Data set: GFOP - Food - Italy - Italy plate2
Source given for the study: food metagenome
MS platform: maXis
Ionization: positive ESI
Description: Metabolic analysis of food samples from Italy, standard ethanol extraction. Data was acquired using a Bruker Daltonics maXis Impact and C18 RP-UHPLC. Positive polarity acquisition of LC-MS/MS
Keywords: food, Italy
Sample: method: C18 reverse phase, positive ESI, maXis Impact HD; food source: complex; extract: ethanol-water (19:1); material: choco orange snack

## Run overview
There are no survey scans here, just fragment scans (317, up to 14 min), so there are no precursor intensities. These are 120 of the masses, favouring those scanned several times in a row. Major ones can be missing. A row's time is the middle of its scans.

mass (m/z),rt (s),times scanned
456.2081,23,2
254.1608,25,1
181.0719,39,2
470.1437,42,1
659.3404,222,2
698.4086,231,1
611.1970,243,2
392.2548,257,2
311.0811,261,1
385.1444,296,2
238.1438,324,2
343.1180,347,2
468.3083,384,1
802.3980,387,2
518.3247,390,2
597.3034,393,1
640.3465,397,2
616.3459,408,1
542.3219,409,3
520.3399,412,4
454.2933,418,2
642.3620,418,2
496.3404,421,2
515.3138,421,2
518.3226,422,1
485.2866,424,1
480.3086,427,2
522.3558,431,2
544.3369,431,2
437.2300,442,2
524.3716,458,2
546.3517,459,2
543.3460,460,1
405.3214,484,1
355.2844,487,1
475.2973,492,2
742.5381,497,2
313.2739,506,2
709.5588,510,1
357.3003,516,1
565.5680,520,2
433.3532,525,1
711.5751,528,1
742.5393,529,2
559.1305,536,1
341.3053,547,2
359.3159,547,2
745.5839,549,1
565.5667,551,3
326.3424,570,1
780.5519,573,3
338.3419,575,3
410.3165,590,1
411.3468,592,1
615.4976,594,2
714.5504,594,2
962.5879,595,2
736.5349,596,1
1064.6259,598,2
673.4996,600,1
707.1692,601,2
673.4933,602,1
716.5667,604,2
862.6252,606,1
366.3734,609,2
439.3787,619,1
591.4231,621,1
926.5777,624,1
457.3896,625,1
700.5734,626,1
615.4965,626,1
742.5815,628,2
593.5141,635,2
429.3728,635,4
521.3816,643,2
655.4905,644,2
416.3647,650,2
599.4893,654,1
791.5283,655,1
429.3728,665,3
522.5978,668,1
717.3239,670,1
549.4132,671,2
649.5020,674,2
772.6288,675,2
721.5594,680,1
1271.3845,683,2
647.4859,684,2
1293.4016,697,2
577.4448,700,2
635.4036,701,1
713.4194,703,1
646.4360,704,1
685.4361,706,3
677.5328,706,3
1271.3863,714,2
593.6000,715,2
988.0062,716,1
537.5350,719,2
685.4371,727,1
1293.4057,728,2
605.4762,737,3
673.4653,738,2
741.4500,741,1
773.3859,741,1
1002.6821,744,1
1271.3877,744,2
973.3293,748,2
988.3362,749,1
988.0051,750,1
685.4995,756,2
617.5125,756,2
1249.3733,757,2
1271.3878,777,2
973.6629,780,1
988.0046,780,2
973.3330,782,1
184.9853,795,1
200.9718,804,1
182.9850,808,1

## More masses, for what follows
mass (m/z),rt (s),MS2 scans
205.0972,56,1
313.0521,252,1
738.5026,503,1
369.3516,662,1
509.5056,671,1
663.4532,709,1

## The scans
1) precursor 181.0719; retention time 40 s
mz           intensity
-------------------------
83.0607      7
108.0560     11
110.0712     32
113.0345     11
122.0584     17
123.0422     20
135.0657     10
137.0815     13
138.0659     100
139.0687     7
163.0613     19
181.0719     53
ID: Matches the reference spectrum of Theobromine. Formula C7H8N4O2, ion [M+H]+, structure n1cn(C)c2c(=O)[nH]c(=O)n(C)c12. (Organoheterocyclic compounds / Imidazopyrimidines).
Peaks: 181.0719 C7H9N4O2+ precursor; 163.0613 C7H7N4O+ (H2O lost); 138.0659 C6H8N3O+ (HNCO lost); 137.0815 C6H9N4+ (CO2 lost); 135.0657 C6H7N4+ (CH2O2 lost); 123.0422 C5H5N3O+•; 122.0584 C5H6N4+•; 113.0345 C4H5N2O2+ (C3H4N2 lost); 110.0712 C5H8N3+ (C2HNO2 lost); 108.0560 C5H6N3+ (C2H3NO2 lost); 83.0607 C4H7N2+ (C3H2N2O2 lost)

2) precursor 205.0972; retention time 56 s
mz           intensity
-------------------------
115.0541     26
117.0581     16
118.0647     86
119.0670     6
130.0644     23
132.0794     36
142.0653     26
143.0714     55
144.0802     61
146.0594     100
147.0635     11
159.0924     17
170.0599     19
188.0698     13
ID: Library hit: Tryptophan; C11H12N2O2; [M+H]+; NC(Cc1c[nH]c2ccccc12)C(=O)O. (Indoles and derivatives).
Peaks: 188.0698 C11H10NO2+ (NH3 lost); 170.0599 C11H8NO+ (H2O + NH3 lost); 159.0924 C10H11N2+ tryptophan immonium; 146.0594 C9H8NO+ (C2H5NO lost); 144.0802 C10H10N+ (CH3NO2 lost); 142.0653 C10H8N+ (CH5NO2 lost); 130.0644 C9H8N+ indolylmethyl (quinolinium); 118.0647 C8H8N+ (C3H5NO2 lost); 117.0581 C8H7N+•; 115.0541 C9H7+ (C2H6N2O2 lost)

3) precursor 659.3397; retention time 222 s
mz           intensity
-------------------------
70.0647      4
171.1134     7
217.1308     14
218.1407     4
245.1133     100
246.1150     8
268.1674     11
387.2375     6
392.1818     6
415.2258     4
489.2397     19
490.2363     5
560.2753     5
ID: [M+H]+ of C32H46N6O9; probably CC(NC(=O)C(N)C(C)C)C(=O)N1CCCC1C(=O)NC(Cc1ccccc1)C(=O)N1CCCC1C(=O)NC(CCC(=O)O)C(=O)O or a near isomer. Class: Carboxylic acids and derivatives.
Peaks: 489.2397 C29H33N2O5+; 415.2258 C28H31O3+; 392.1818 C19H26N3O6+; 218.1407 C11H16N5+; 171.1134 C8H15N2O2+; 70.0647 C4H8N+

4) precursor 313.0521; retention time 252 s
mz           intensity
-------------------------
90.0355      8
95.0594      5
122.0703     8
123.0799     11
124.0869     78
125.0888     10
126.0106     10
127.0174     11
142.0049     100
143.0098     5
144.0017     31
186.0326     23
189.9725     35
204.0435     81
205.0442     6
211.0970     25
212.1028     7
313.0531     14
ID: [M+H]+ of C12H13ClN4O2S; best candidate, uncertain: Cc1cc(C)nc(NS(=O)(=O)c2ccc(N)c(Cl)c2)n1. Class: Benzene and substituted derivatives.
Peaks: 313.0531 C12H14ClN4O2S+ precursor; 211.0970 C12H11N4+; 189.9725 C6H5ClNO2S+ (C6H9N3 lost); 186.0326 C6H8N3O2S+ (C6H6ClN lost); 142.0049 C6H5ClNO+ (C6H9N3OS lost); 126.0106 C6H5ClN+ (C6H9N3O2S lost); 124.0869 C6H10N3+ (C6H4ClNO2S lost); 123.0799 C8H11O+ (C4H3ClN4OS lost); 122.0703 C6H8N3+ (C6H6ClNO2S lost); 95.0594 C5H7N2+
Chance of each structure for C12H13ClN4O2S [M+H]+: 65% Cc1cc(C)nc(NS(=O)(=O)c2ccc(N)c(Cl)c2)n1; 5% Cc1cc(C)nc(NS(=O)(=O)c2ccc(N)cc2Cl)n1; 30% not listed

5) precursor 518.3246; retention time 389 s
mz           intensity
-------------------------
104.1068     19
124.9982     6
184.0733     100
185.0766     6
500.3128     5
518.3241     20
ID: Fragments are those of a lysophosphatidylcholine. Mass fits LPC 18:3, C26H48NO7P, as [M+H]+.
Peaks: 518.3241 C26H49NO7P+ precursor; 500.3128 C26H47NO6P+ (H2O lost); 184.0733 C5H15NO4P+; 104.1068 C5H14NO+

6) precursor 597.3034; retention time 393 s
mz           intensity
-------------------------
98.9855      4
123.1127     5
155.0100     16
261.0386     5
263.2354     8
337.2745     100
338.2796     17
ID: Tentatively the lipid LPI 18:2 (C27H49O12P, [M+H]+).
Peaks: 337.2745 C21H37O3+; 261.0386 C13H9O6+; 155.0100 C3H8O5P+

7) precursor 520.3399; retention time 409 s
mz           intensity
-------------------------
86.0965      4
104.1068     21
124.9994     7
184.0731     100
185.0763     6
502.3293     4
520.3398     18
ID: lysophosphatidylcholine; LPC 18:2; C26H50NO7P; [M+H]+.
Peaks: 520.3398 C26H51NO7P+ precursor; 502.3293 C26H49NO6P+ (H2O lost); 184.0731 C5H15NO4P+; 124.9994 C2H6O4P+; 104.1068 C5H14NO+; 86.0965 C5H12N+

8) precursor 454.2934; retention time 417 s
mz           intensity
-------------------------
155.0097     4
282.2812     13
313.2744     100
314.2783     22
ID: Lipid: LPE 16:0 (C21H44NO7P, [M+H]+).
Peaks: 313.2744 C19H37O3+ (C2H8NO4P lost); 155.0097 C3H8O5P+

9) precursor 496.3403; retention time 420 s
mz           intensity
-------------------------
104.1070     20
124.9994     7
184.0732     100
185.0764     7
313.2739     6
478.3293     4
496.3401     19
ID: Fragments are those of a lysophosphatidylcholine. Mass fits LPC 16:0, C24H50NO7P, as [M+H]+.
Peaks: 496.3401 C24H51NO7P+ precursor; 478.3293 C24H49NO6P+ (H2O lost); 313.2739 C19H37O3+ (C5H14NO4P lost); 184.0732 C5H15NO4P+; 124.9994 C2H6O4P+; 104.1070 C5H14NO+

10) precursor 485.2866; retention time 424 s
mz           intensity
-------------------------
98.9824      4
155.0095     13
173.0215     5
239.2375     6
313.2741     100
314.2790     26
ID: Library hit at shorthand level: LPG 16:0 | C22H45O9P | [M+H]+.
Peaks: 313.2741 C19H37O3+ (C3H9O6P lost); 239.2375 C16H31O+; 173.0215 C3H10O6P+; 155.0095 C3H8O5P+

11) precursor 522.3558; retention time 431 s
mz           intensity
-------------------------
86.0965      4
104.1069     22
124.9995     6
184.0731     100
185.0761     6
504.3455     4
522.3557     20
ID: LPC 18:1, C26H52NO7P, [M+H]+; lysophosphatidylcholine by its class-specific fragments.
Peaks: 522.3557 C26H53NO7P+ precursor; 504.3455 C26H51NO6P+ (H2O lost); 184.0731 C5H15NO4P+; 124.9995 C2H6O4P+; 104.1069 C5H14NO+; 86.0965 C5H12N+

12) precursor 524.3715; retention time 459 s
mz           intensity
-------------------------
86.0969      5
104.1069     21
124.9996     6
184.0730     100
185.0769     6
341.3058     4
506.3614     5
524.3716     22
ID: lysophosphatidylcholine; LPC 18:0; C26H54NO7P; [M+H]+.
Peaks: 524.3716 C26H55NO7P+ precursor; 506.3614 C26H53NO6P+ (H2O lost); 341.3058 C21H41O3+ (C5H14NO4P lost); 184.0730 C5H15NO4P+; 124.9996 C2H6O4P+; 104.1069 C5H14NO+; 86.0969 C5H12N+

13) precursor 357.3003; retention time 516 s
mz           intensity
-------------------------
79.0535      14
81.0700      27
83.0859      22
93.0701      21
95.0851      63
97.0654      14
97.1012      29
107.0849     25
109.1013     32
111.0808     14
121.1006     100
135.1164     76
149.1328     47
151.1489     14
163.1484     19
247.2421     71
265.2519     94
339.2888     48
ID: Lipid MG 18:1 (C21H40O4, [M+H]+), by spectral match. Class: monoacylglycerol.
Peaks: 339.2888 C21H39O3+ (H2O lost); 265.2519 C18H33O+ (C3H8O3 lost); 247.2421 C18H31+; 163.1484 C12H19+; 151.1489 C11H19+; 149.1328 C11H17+; 135.1164 C10H15+; 121.1006 C9H13+; 111.0808 C7H11O+; 109.1013 C8H13+; 107.0849 C8H11+; 97.1012 C7H13+; 97.0654 C6H9O+; 95.0851 C7H11+; 93.0701 C7H9+; 83.0859 C6H11+; 81.0700 C6H9+

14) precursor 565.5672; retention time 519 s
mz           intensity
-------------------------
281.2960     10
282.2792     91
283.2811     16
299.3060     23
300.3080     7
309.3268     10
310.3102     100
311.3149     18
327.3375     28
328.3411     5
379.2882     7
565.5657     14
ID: [M+H]+ of C36H72N2O2; probably N-[2-(hexadecanoylamino)ethyl]octadecanamide, CCCCCCCCCCCCCCCCCC(=O)NCCNC(=O)CCCCCCCCCCCCCCC or a near isomer. Class: Fatty Acyls.
Peaks: 565.5657 C36H73N2O2+ precursor; 327.3375 C20H43N2O+; 310.3102 C20H40NO+; 309.3268 C20H41N2+; 299.3060 C18H39N2O+; 282.2792 C18H36NO+

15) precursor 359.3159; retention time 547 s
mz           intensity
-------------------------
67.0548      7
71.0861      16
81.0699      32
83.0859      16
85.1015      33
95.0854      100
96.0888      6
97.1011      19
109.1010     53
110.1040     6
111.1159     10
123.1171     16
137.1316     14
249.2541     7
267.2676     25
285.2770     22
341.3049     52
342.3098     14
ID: C21H42O4, seen as [M+H]+: MG 18:0. (monoacylglycerol).
Peaks: 341.3049 C21H41O3+ (H2O lost); 267.2676 C18H35O+ (C3H8O3 lost); 137.1316 C10H17+; 123.1171 C9H15+; 111.1159 C8H15+; 109.1010 C8H13+; 97.1011 C7H13+; 95.0854 C7H11+; 85.1015 C6H13+; 83.0859 C6H11+; 81.0699 C6H9+; 71.0861 C5H11+; 67.0548 C5H7+

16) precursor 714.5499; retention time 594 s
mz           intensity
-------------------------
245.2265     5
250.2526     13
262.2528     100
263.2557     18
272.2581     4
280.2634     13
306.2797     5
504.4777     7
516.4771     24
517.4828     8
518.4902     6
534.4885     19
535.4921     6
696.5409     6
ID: Tentatively the lipid HexCer 34:2;O3 (C40H75NO9, [M+H]+).
Peaks: 696.5409 C40H74NO8+ (H2O lost); 534.4885 C34H64NO3+ (C6H12O6 lost); 516.4771 C34H62NO2+ (C6H14O7 lost); 504.4777 C33H62NO2+; 306.2797 C20H36NO+; 280.2634 C18H34NO+; 272.2581 C16H34NO2+; 262.2528 C18H32N+; 250.2526 C17H32N+; 245.2265 C18H29+

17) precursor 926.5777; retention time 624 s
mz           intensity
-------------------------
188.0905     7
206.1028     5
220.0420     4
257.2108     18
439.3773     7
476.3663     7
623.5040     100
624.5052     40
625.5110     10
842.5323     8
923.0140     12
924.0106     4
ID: Tentatively CCC=CCC=CCC=CCC=CCC=CCC=CCCC(=O)OC(COC(=O)CCCCCCCCCCCCCCC)COP(=O)(O)OCCNCC1(O)OCC(O)C(O)C1O or a related isomer (C49H84NO13P, [M+H]+). Class: Glycerophospholipids.
Peaks: 842.5323 C48H77NO9P+; 623.5040 C41H67O4+; 439.3773 C27H51O4+; 257.2108 C15H29O3+; 206.1028 C8H16NO5+

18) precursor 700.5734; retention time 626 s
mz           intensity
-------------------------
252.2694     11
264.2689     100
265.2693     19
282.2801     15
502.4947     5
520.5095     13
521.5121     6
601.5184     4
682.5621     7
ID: hexosylceramide; HexCer 18:1;O2/16:0; C40H77NO8; [M+H]+.
Peaks: 682.5621 C40H76NO7+ (H2O lost); 601.5184 C39H69O4+; 520.5095 C34H66NO2+ (C6H12O6 lost); 264.2689 C18H34N+

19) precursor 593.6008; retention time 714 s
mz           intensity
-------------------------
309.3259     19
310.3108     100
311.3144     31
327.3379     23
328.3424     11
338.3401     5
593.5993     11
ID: [M+H]+ of C38H76N2O2; probably CCCCCCCCCCCCCCCCCC(=O)NCCNC(=O)CCCCCCCCCCCCCCCCC or a near isomer. Class: Fatty Acyls.
Peaks: 593.5993 C38H77N2O2+ precursor; 327.3379 C20H43N2O+; 310.3108 C20H40NO+; 309.3259 C20H41N2+

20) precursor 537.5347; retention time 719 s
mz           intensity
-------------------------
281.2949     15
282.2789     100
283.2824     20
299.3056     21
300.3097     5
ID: Tentatively N-[2-(hexadecanoylamino)ethyl]hexadecanamide, CCCCCCCCCCCCCCCC(=O)NCCNC(=O)CCCCCCCCCCCCCCC or a related isomer (C34H68N2O2, [M+H]+). Class: Fatty Acyls.
Peaks: 299.3056 C18H39N2O+; 282.2789 C18H36NO+; 281.2949 C18H37N2+

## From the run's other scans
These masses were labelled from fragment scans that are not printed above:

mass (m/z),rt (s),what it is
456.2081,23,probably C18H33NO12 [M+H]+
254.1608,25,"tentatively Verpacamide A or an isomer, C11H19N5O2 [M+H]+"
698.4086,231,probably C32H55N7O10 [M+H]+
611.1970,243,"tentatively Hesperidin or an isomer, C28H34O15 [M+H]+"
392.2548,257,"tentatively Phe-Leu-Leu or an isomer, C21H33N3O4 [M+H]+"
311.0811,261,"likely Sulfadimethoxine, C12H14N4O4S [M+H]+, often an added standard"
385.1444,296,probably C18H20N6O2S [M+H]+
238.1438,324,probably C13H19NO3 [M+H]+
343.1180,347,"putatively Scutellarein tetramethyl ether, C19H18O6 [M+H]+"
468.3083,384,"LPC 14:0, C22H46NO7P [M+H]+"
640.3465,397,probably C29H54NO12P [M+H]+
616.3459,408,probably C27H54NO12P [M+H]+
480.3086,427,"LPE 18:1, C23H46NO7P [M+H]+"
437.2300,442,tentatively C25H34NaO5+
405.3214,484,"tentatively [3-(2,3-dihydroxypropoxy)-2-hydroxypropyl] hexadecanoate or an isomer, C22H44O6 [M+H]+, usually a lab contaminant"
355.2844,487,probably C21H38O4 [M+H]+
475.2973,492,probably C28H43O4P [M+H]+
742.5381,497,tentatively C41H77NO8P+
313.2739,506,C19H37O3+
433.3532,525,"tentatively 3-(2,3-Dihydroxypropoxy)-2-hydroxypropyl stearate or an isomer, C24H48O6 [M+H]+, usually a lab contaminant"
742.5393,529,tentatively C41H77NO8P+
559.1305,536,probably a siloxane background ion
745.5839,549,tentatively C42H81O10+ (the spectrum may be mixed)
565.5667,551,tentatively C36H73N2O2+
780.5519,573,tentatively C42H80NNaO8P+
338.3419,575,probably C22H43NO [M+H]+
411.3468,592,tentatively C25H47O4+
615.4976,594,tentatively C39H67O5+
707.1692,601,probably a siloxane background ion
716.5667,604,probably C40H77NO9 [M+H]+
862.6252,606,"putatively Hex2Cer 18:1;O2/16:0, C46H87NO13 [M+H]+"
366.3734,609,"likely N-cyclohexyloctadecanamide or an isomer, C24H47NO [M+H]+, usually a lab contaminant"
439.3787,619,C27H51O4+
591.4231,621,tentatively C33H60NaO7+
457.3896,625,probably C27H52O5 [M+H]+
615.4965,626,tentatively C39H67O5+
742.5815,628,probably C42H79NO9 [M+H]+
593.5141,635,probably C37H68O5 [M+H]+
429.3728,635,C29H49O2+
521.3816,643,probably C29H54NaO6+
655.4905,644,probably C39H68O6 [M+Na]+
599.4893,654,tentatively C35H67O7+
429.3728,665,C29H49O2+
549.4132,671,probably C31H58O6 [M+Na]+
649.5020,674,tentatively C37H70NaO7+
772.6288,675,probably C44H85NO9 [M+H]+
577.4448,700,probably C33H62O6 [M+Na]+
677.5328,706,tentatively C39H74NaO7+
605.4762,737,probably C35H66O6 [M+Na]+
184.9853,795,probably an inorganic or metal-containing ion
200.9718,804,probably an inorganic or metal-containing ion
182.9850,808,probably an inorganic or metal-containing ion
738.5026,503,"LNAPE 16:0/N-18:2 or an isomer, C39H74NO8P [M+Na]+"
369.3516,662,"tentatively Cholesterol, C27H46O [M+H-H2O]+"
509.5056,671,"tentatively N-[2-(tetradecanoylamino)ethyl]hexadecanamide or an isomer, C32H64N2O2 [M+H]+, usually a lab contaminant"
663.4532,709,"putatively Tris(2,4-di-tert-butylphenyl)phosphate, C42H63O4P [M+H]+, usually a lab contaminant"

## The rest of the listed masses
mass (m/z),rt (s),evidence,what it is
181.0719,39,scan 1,"putatively Theobromine, C7H8N4O2 [M+H]+"
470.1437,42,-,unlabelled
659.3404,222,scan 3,"likely CC(NC(=O)C(N)C(C)C)C(=O)N1CCCC1C(=O)NC(Cc1ccccc1)C(=O)N1CCCC1C(=O)NC(CCC(=O)O)C(=O)O or an isomer, C32H46N6O9 [M+H]+"
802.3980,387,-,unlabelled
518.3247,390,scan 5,"LPC 18:3, C26H48NO7P [M+H]+"
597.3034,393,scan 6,"tentatively LPI 18:2, C27H49O12P [M+H]+"
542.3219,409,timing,probably [M+Na]+ of the molecule that gives 520.3399 (LPC 18:2)
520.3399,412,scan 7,"LPC 18:2, C26H50NO7P [M+H]+"
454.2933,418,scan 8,"LPE 16:0, C21H44NO7P [M+H]+"
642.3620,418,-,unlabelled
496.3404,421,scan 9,"LPC 16:0, C24H50NO7P [M+H]+"
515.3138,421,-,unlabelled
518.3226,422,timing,probably [M+Na]+ of the molecule that gives 496.3404 (LPC 16:0)
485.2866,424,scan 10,"putatively LPG 16:0, C22H45O9P [M+H]+"
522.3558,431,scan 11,"LPC 18:1, C26H52NO7P [M+H]+"
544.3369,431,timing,probably [M+Na]+ of the molecule that gives 522.3558 (LPC 18:1)
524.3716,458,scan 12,"LPC 18:0, C26H54NO7P [M+H]+"
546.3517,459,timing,probably [M+Na]+ of the molecule that gives 524.3716 (LPC 18:0)
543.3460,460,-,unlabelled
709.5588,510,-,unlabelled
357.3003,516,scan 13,"putatively MG 18:1, C21H40O4 [M+H]+"
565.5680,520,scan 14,"likely N-[2-(hexadecanoylamino)ethyl]octadecanamide or an isomer, C36H72N2O2 [M+H]+, usually a lab contaminant"
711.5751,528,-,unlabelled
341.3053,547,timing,probably [M+H-H2O]+ of the molecule that gives 359.3159 (putatively MG 18:0)
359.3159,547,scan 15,"putatively MG 18:0, C21H42O4 [M+H]+"
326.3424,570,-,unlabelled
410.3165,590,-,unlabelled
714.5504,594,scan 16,"tentatively HexCer 34:2;O3, C40H75NO9 [M+H]+"
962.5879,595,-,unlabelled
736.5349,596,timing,probably [M+Na]+ of the molecule that gives 714.5504 (tentatively HexCer 34:2;O3)
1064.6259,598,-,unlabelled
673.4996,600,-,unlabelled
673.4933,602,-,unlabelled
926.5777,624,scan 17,"tentatively CCC=CCC=CCC=CCC=CCC=CCC=CCCC(=O)OC(COC(=O)CCCCCCCCCCCCCCC)COP(=O)(O)OCCNCC1(O)OCC(O)C(O)C1O or an isomer, C49H84NO13P [M+H]+"
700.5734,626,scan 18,"HexCer 18:1;O2/16:0, C40H77NO8 [M+H]+"
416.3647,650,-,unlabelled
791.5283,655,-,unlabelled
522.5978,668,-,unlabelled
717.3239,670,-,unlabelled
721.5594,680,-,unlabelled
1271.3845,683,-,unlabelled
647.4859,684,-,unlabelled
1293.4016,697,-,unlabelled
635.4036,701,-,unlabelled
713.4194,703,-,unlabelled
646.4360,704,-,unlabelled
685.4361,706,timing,"probably [M+Na]+ of the molecule that gives 663.4532 (putatively Tris(2,4-di-tert-butylphenyl)phosphate), usually a lab contaminant"
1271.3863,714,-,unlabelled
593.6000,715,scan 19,"likely CCCCCCCCCCCCCCCCCC(=O)NCCNC(=O)CCCCCCCCCCCCCCCCC or an isomer, C38H76N2O2 [M+H]+, usually a lab contaminant"
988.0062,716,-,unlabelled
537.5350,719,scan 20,"tentatively N-[2-(hexadecanoylamino)ethyl]hexadecanamide or an isomer, C34H68N2O2 [M+H]+, usually a lab contaminant"
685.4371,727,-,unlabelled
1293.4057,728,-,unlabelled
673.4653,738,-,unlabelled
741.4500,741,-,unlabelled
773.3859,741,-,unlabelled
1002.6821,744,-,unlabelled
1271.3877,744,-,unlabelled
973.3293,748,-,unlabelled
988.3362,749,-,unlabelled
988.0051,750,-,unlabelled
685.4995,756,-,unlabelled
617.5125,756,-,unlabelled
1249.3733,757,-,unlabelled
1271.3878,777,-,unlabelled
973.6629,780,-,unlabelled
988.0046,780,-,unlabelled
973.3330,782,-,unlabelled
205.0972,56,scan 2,"putatively Tryptophan, C11H12N2O2 [M+H]+"
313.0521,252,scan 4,"tentatively Cc1cc(C)nc(NS(=O)(=O)c2ccc(N)c(Cl)c2)n1, C12H13ClN4O2S [M+H]+, often an added standard"

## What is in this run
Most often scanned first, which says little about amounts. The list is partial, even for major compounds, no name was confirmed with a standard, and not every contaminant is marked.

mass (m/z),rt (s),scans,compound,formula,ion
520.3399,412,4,LPC 18:2,C26H50NO7P,[M+H]+
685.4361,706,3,"putatively Tris(2,4-di-tert-butylphenyl)phosphate, usually a lab contaminant",C42H63O4P,probably [M+Na]+
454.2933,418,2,LPE 16:0,C21H44NO7P,[M+H]+
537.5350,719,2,"tentatively N-[2-(hexadecanoylamino)ethyl]hexadecanamide or an isomer, usually a lab contaminant",C34H68N2O2,[M+H]+
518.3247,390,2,LPC 18:3,C26H48NO7P,[M+H]+
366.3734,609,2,"likely N-cyclohexyloctadecanamide or an isomer, usually a lab contaminant",C24H47NO,[M+H]+
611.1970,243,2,tentatively Hesperidin or an isomer,C28H34O15,[M+H]+
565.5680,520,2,"likely N-[2-(hexadecanoylamino)ethyl]octadecanamide or an isomer, usually a lab contaminant",C36H72N2O2,[M+H]+
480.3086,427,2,LPE 18:1,C23H46NO7P,[M+H]+
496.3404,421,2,LPC 16:0,C24H50NO7P,[M+H]+
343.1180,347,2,putatively Scutellarein tetramethyl ether,C19H18O6,[M+H]+
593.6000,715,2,"likely CCCCCCCCCCCCCCCCCC(=O)NCCNC(=O)CCCCCCCCCCCCCCCCC or an isomer, usually a lab contaminant",C38H76N2O2,[M+H]+
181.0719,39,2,putatively Theobromine,C7H8N4O2,[M+H]+
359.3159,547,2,putatively MG 18:0,C21H42O4,[M+H]+
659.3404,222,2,likely CC(NC(=O)C(N)C(C)C)C(=O)N1CCCC1C(=O)NC(Cc1ccccc1)C(=O)N1CCCC1C(=O)NC(CCC(=O)O)C(=O)O or an isomer,C32H46N6O9,[M+H]+
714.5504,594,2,tentatively HexCer 34:2;O3,C40H75NO9,[M+H]+
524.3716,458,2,LPC 18:0,C26H54NO7P,[M+H]+
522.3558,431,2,LPC 18:1,C26H52NO7P,[M+H]+
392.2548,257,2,tentatively Phe-Leu-Leu or an isomer,C21H33N3O4,[M+H]+
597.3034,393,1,tentatively LPI 18:2,C27H49O12P,[M+H]+
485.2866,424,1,putatively LPG 16:0,C22H45O9P,[M+H]+
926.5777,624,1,tentatively CCC=CCC=CCC=CCC=CCC=CCC=CCCC(=O)OC(COC(=O)CCCCCCCCCCCCCCC)COP(=O)(O)OCCNCC1(O)OCC(O)C(O)C1O or an isomer,C49H84NO13P,[M+H]+
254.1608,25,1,tentatively Verpacamide A or an isomer,C11H19N5O2,[M+H]+
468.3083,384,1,LPC 14:0,C22H46NO7P,[M+H]+
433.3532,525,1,"tentatively 3-(2,3-Dihydroxypropoxy)-2-hydroxypropyl stearate or an isomer, usually a lab contaminant",C24H48O6,[M+H]+
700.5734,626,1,HexCer 18:1;O2/16:0,C40H77NO8,[M+H]+
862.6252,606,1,putatively Hex2Cer 18:1;O2/16:0,C46H87NO13,[M+H]+
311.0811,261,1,"likely Sulfadimethoxine, often an added standard",C12H14N4O4S,[M+H]+
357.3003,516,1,putatively MG 18:1,C21H40O4,[M+H]+
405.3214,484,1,"tentatively [3-(2,3-dihydroxypropoxy)-2-hydroxypropyl] hexadecanoate or an isomer, usually a lab contaminant",C22H44O6,[M+H]+
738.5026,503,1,LNAPE 16:0/N-18:2 or an isomer,C39H74NO8P,[M+Na]+
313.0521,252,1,"tentatively Cc1cc(C)nc(NS(=O)(=O)c2ccc(N)c(Cl)c2)n1, often an added standard",C12H13ClN4O2S,[M+H]+
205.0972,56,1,putatively Tryptophan,C11H12N2O2,[M+H]+
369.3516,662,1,tentatively Cholesterol,C27H46O,[M+H-H2O]+
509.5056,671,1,"tentatively N-[2-(tetradecanoylamino)ethyl]hexadecanamide or an isomer, usually a lab contaminant",C32H64N2O2,[M+H]+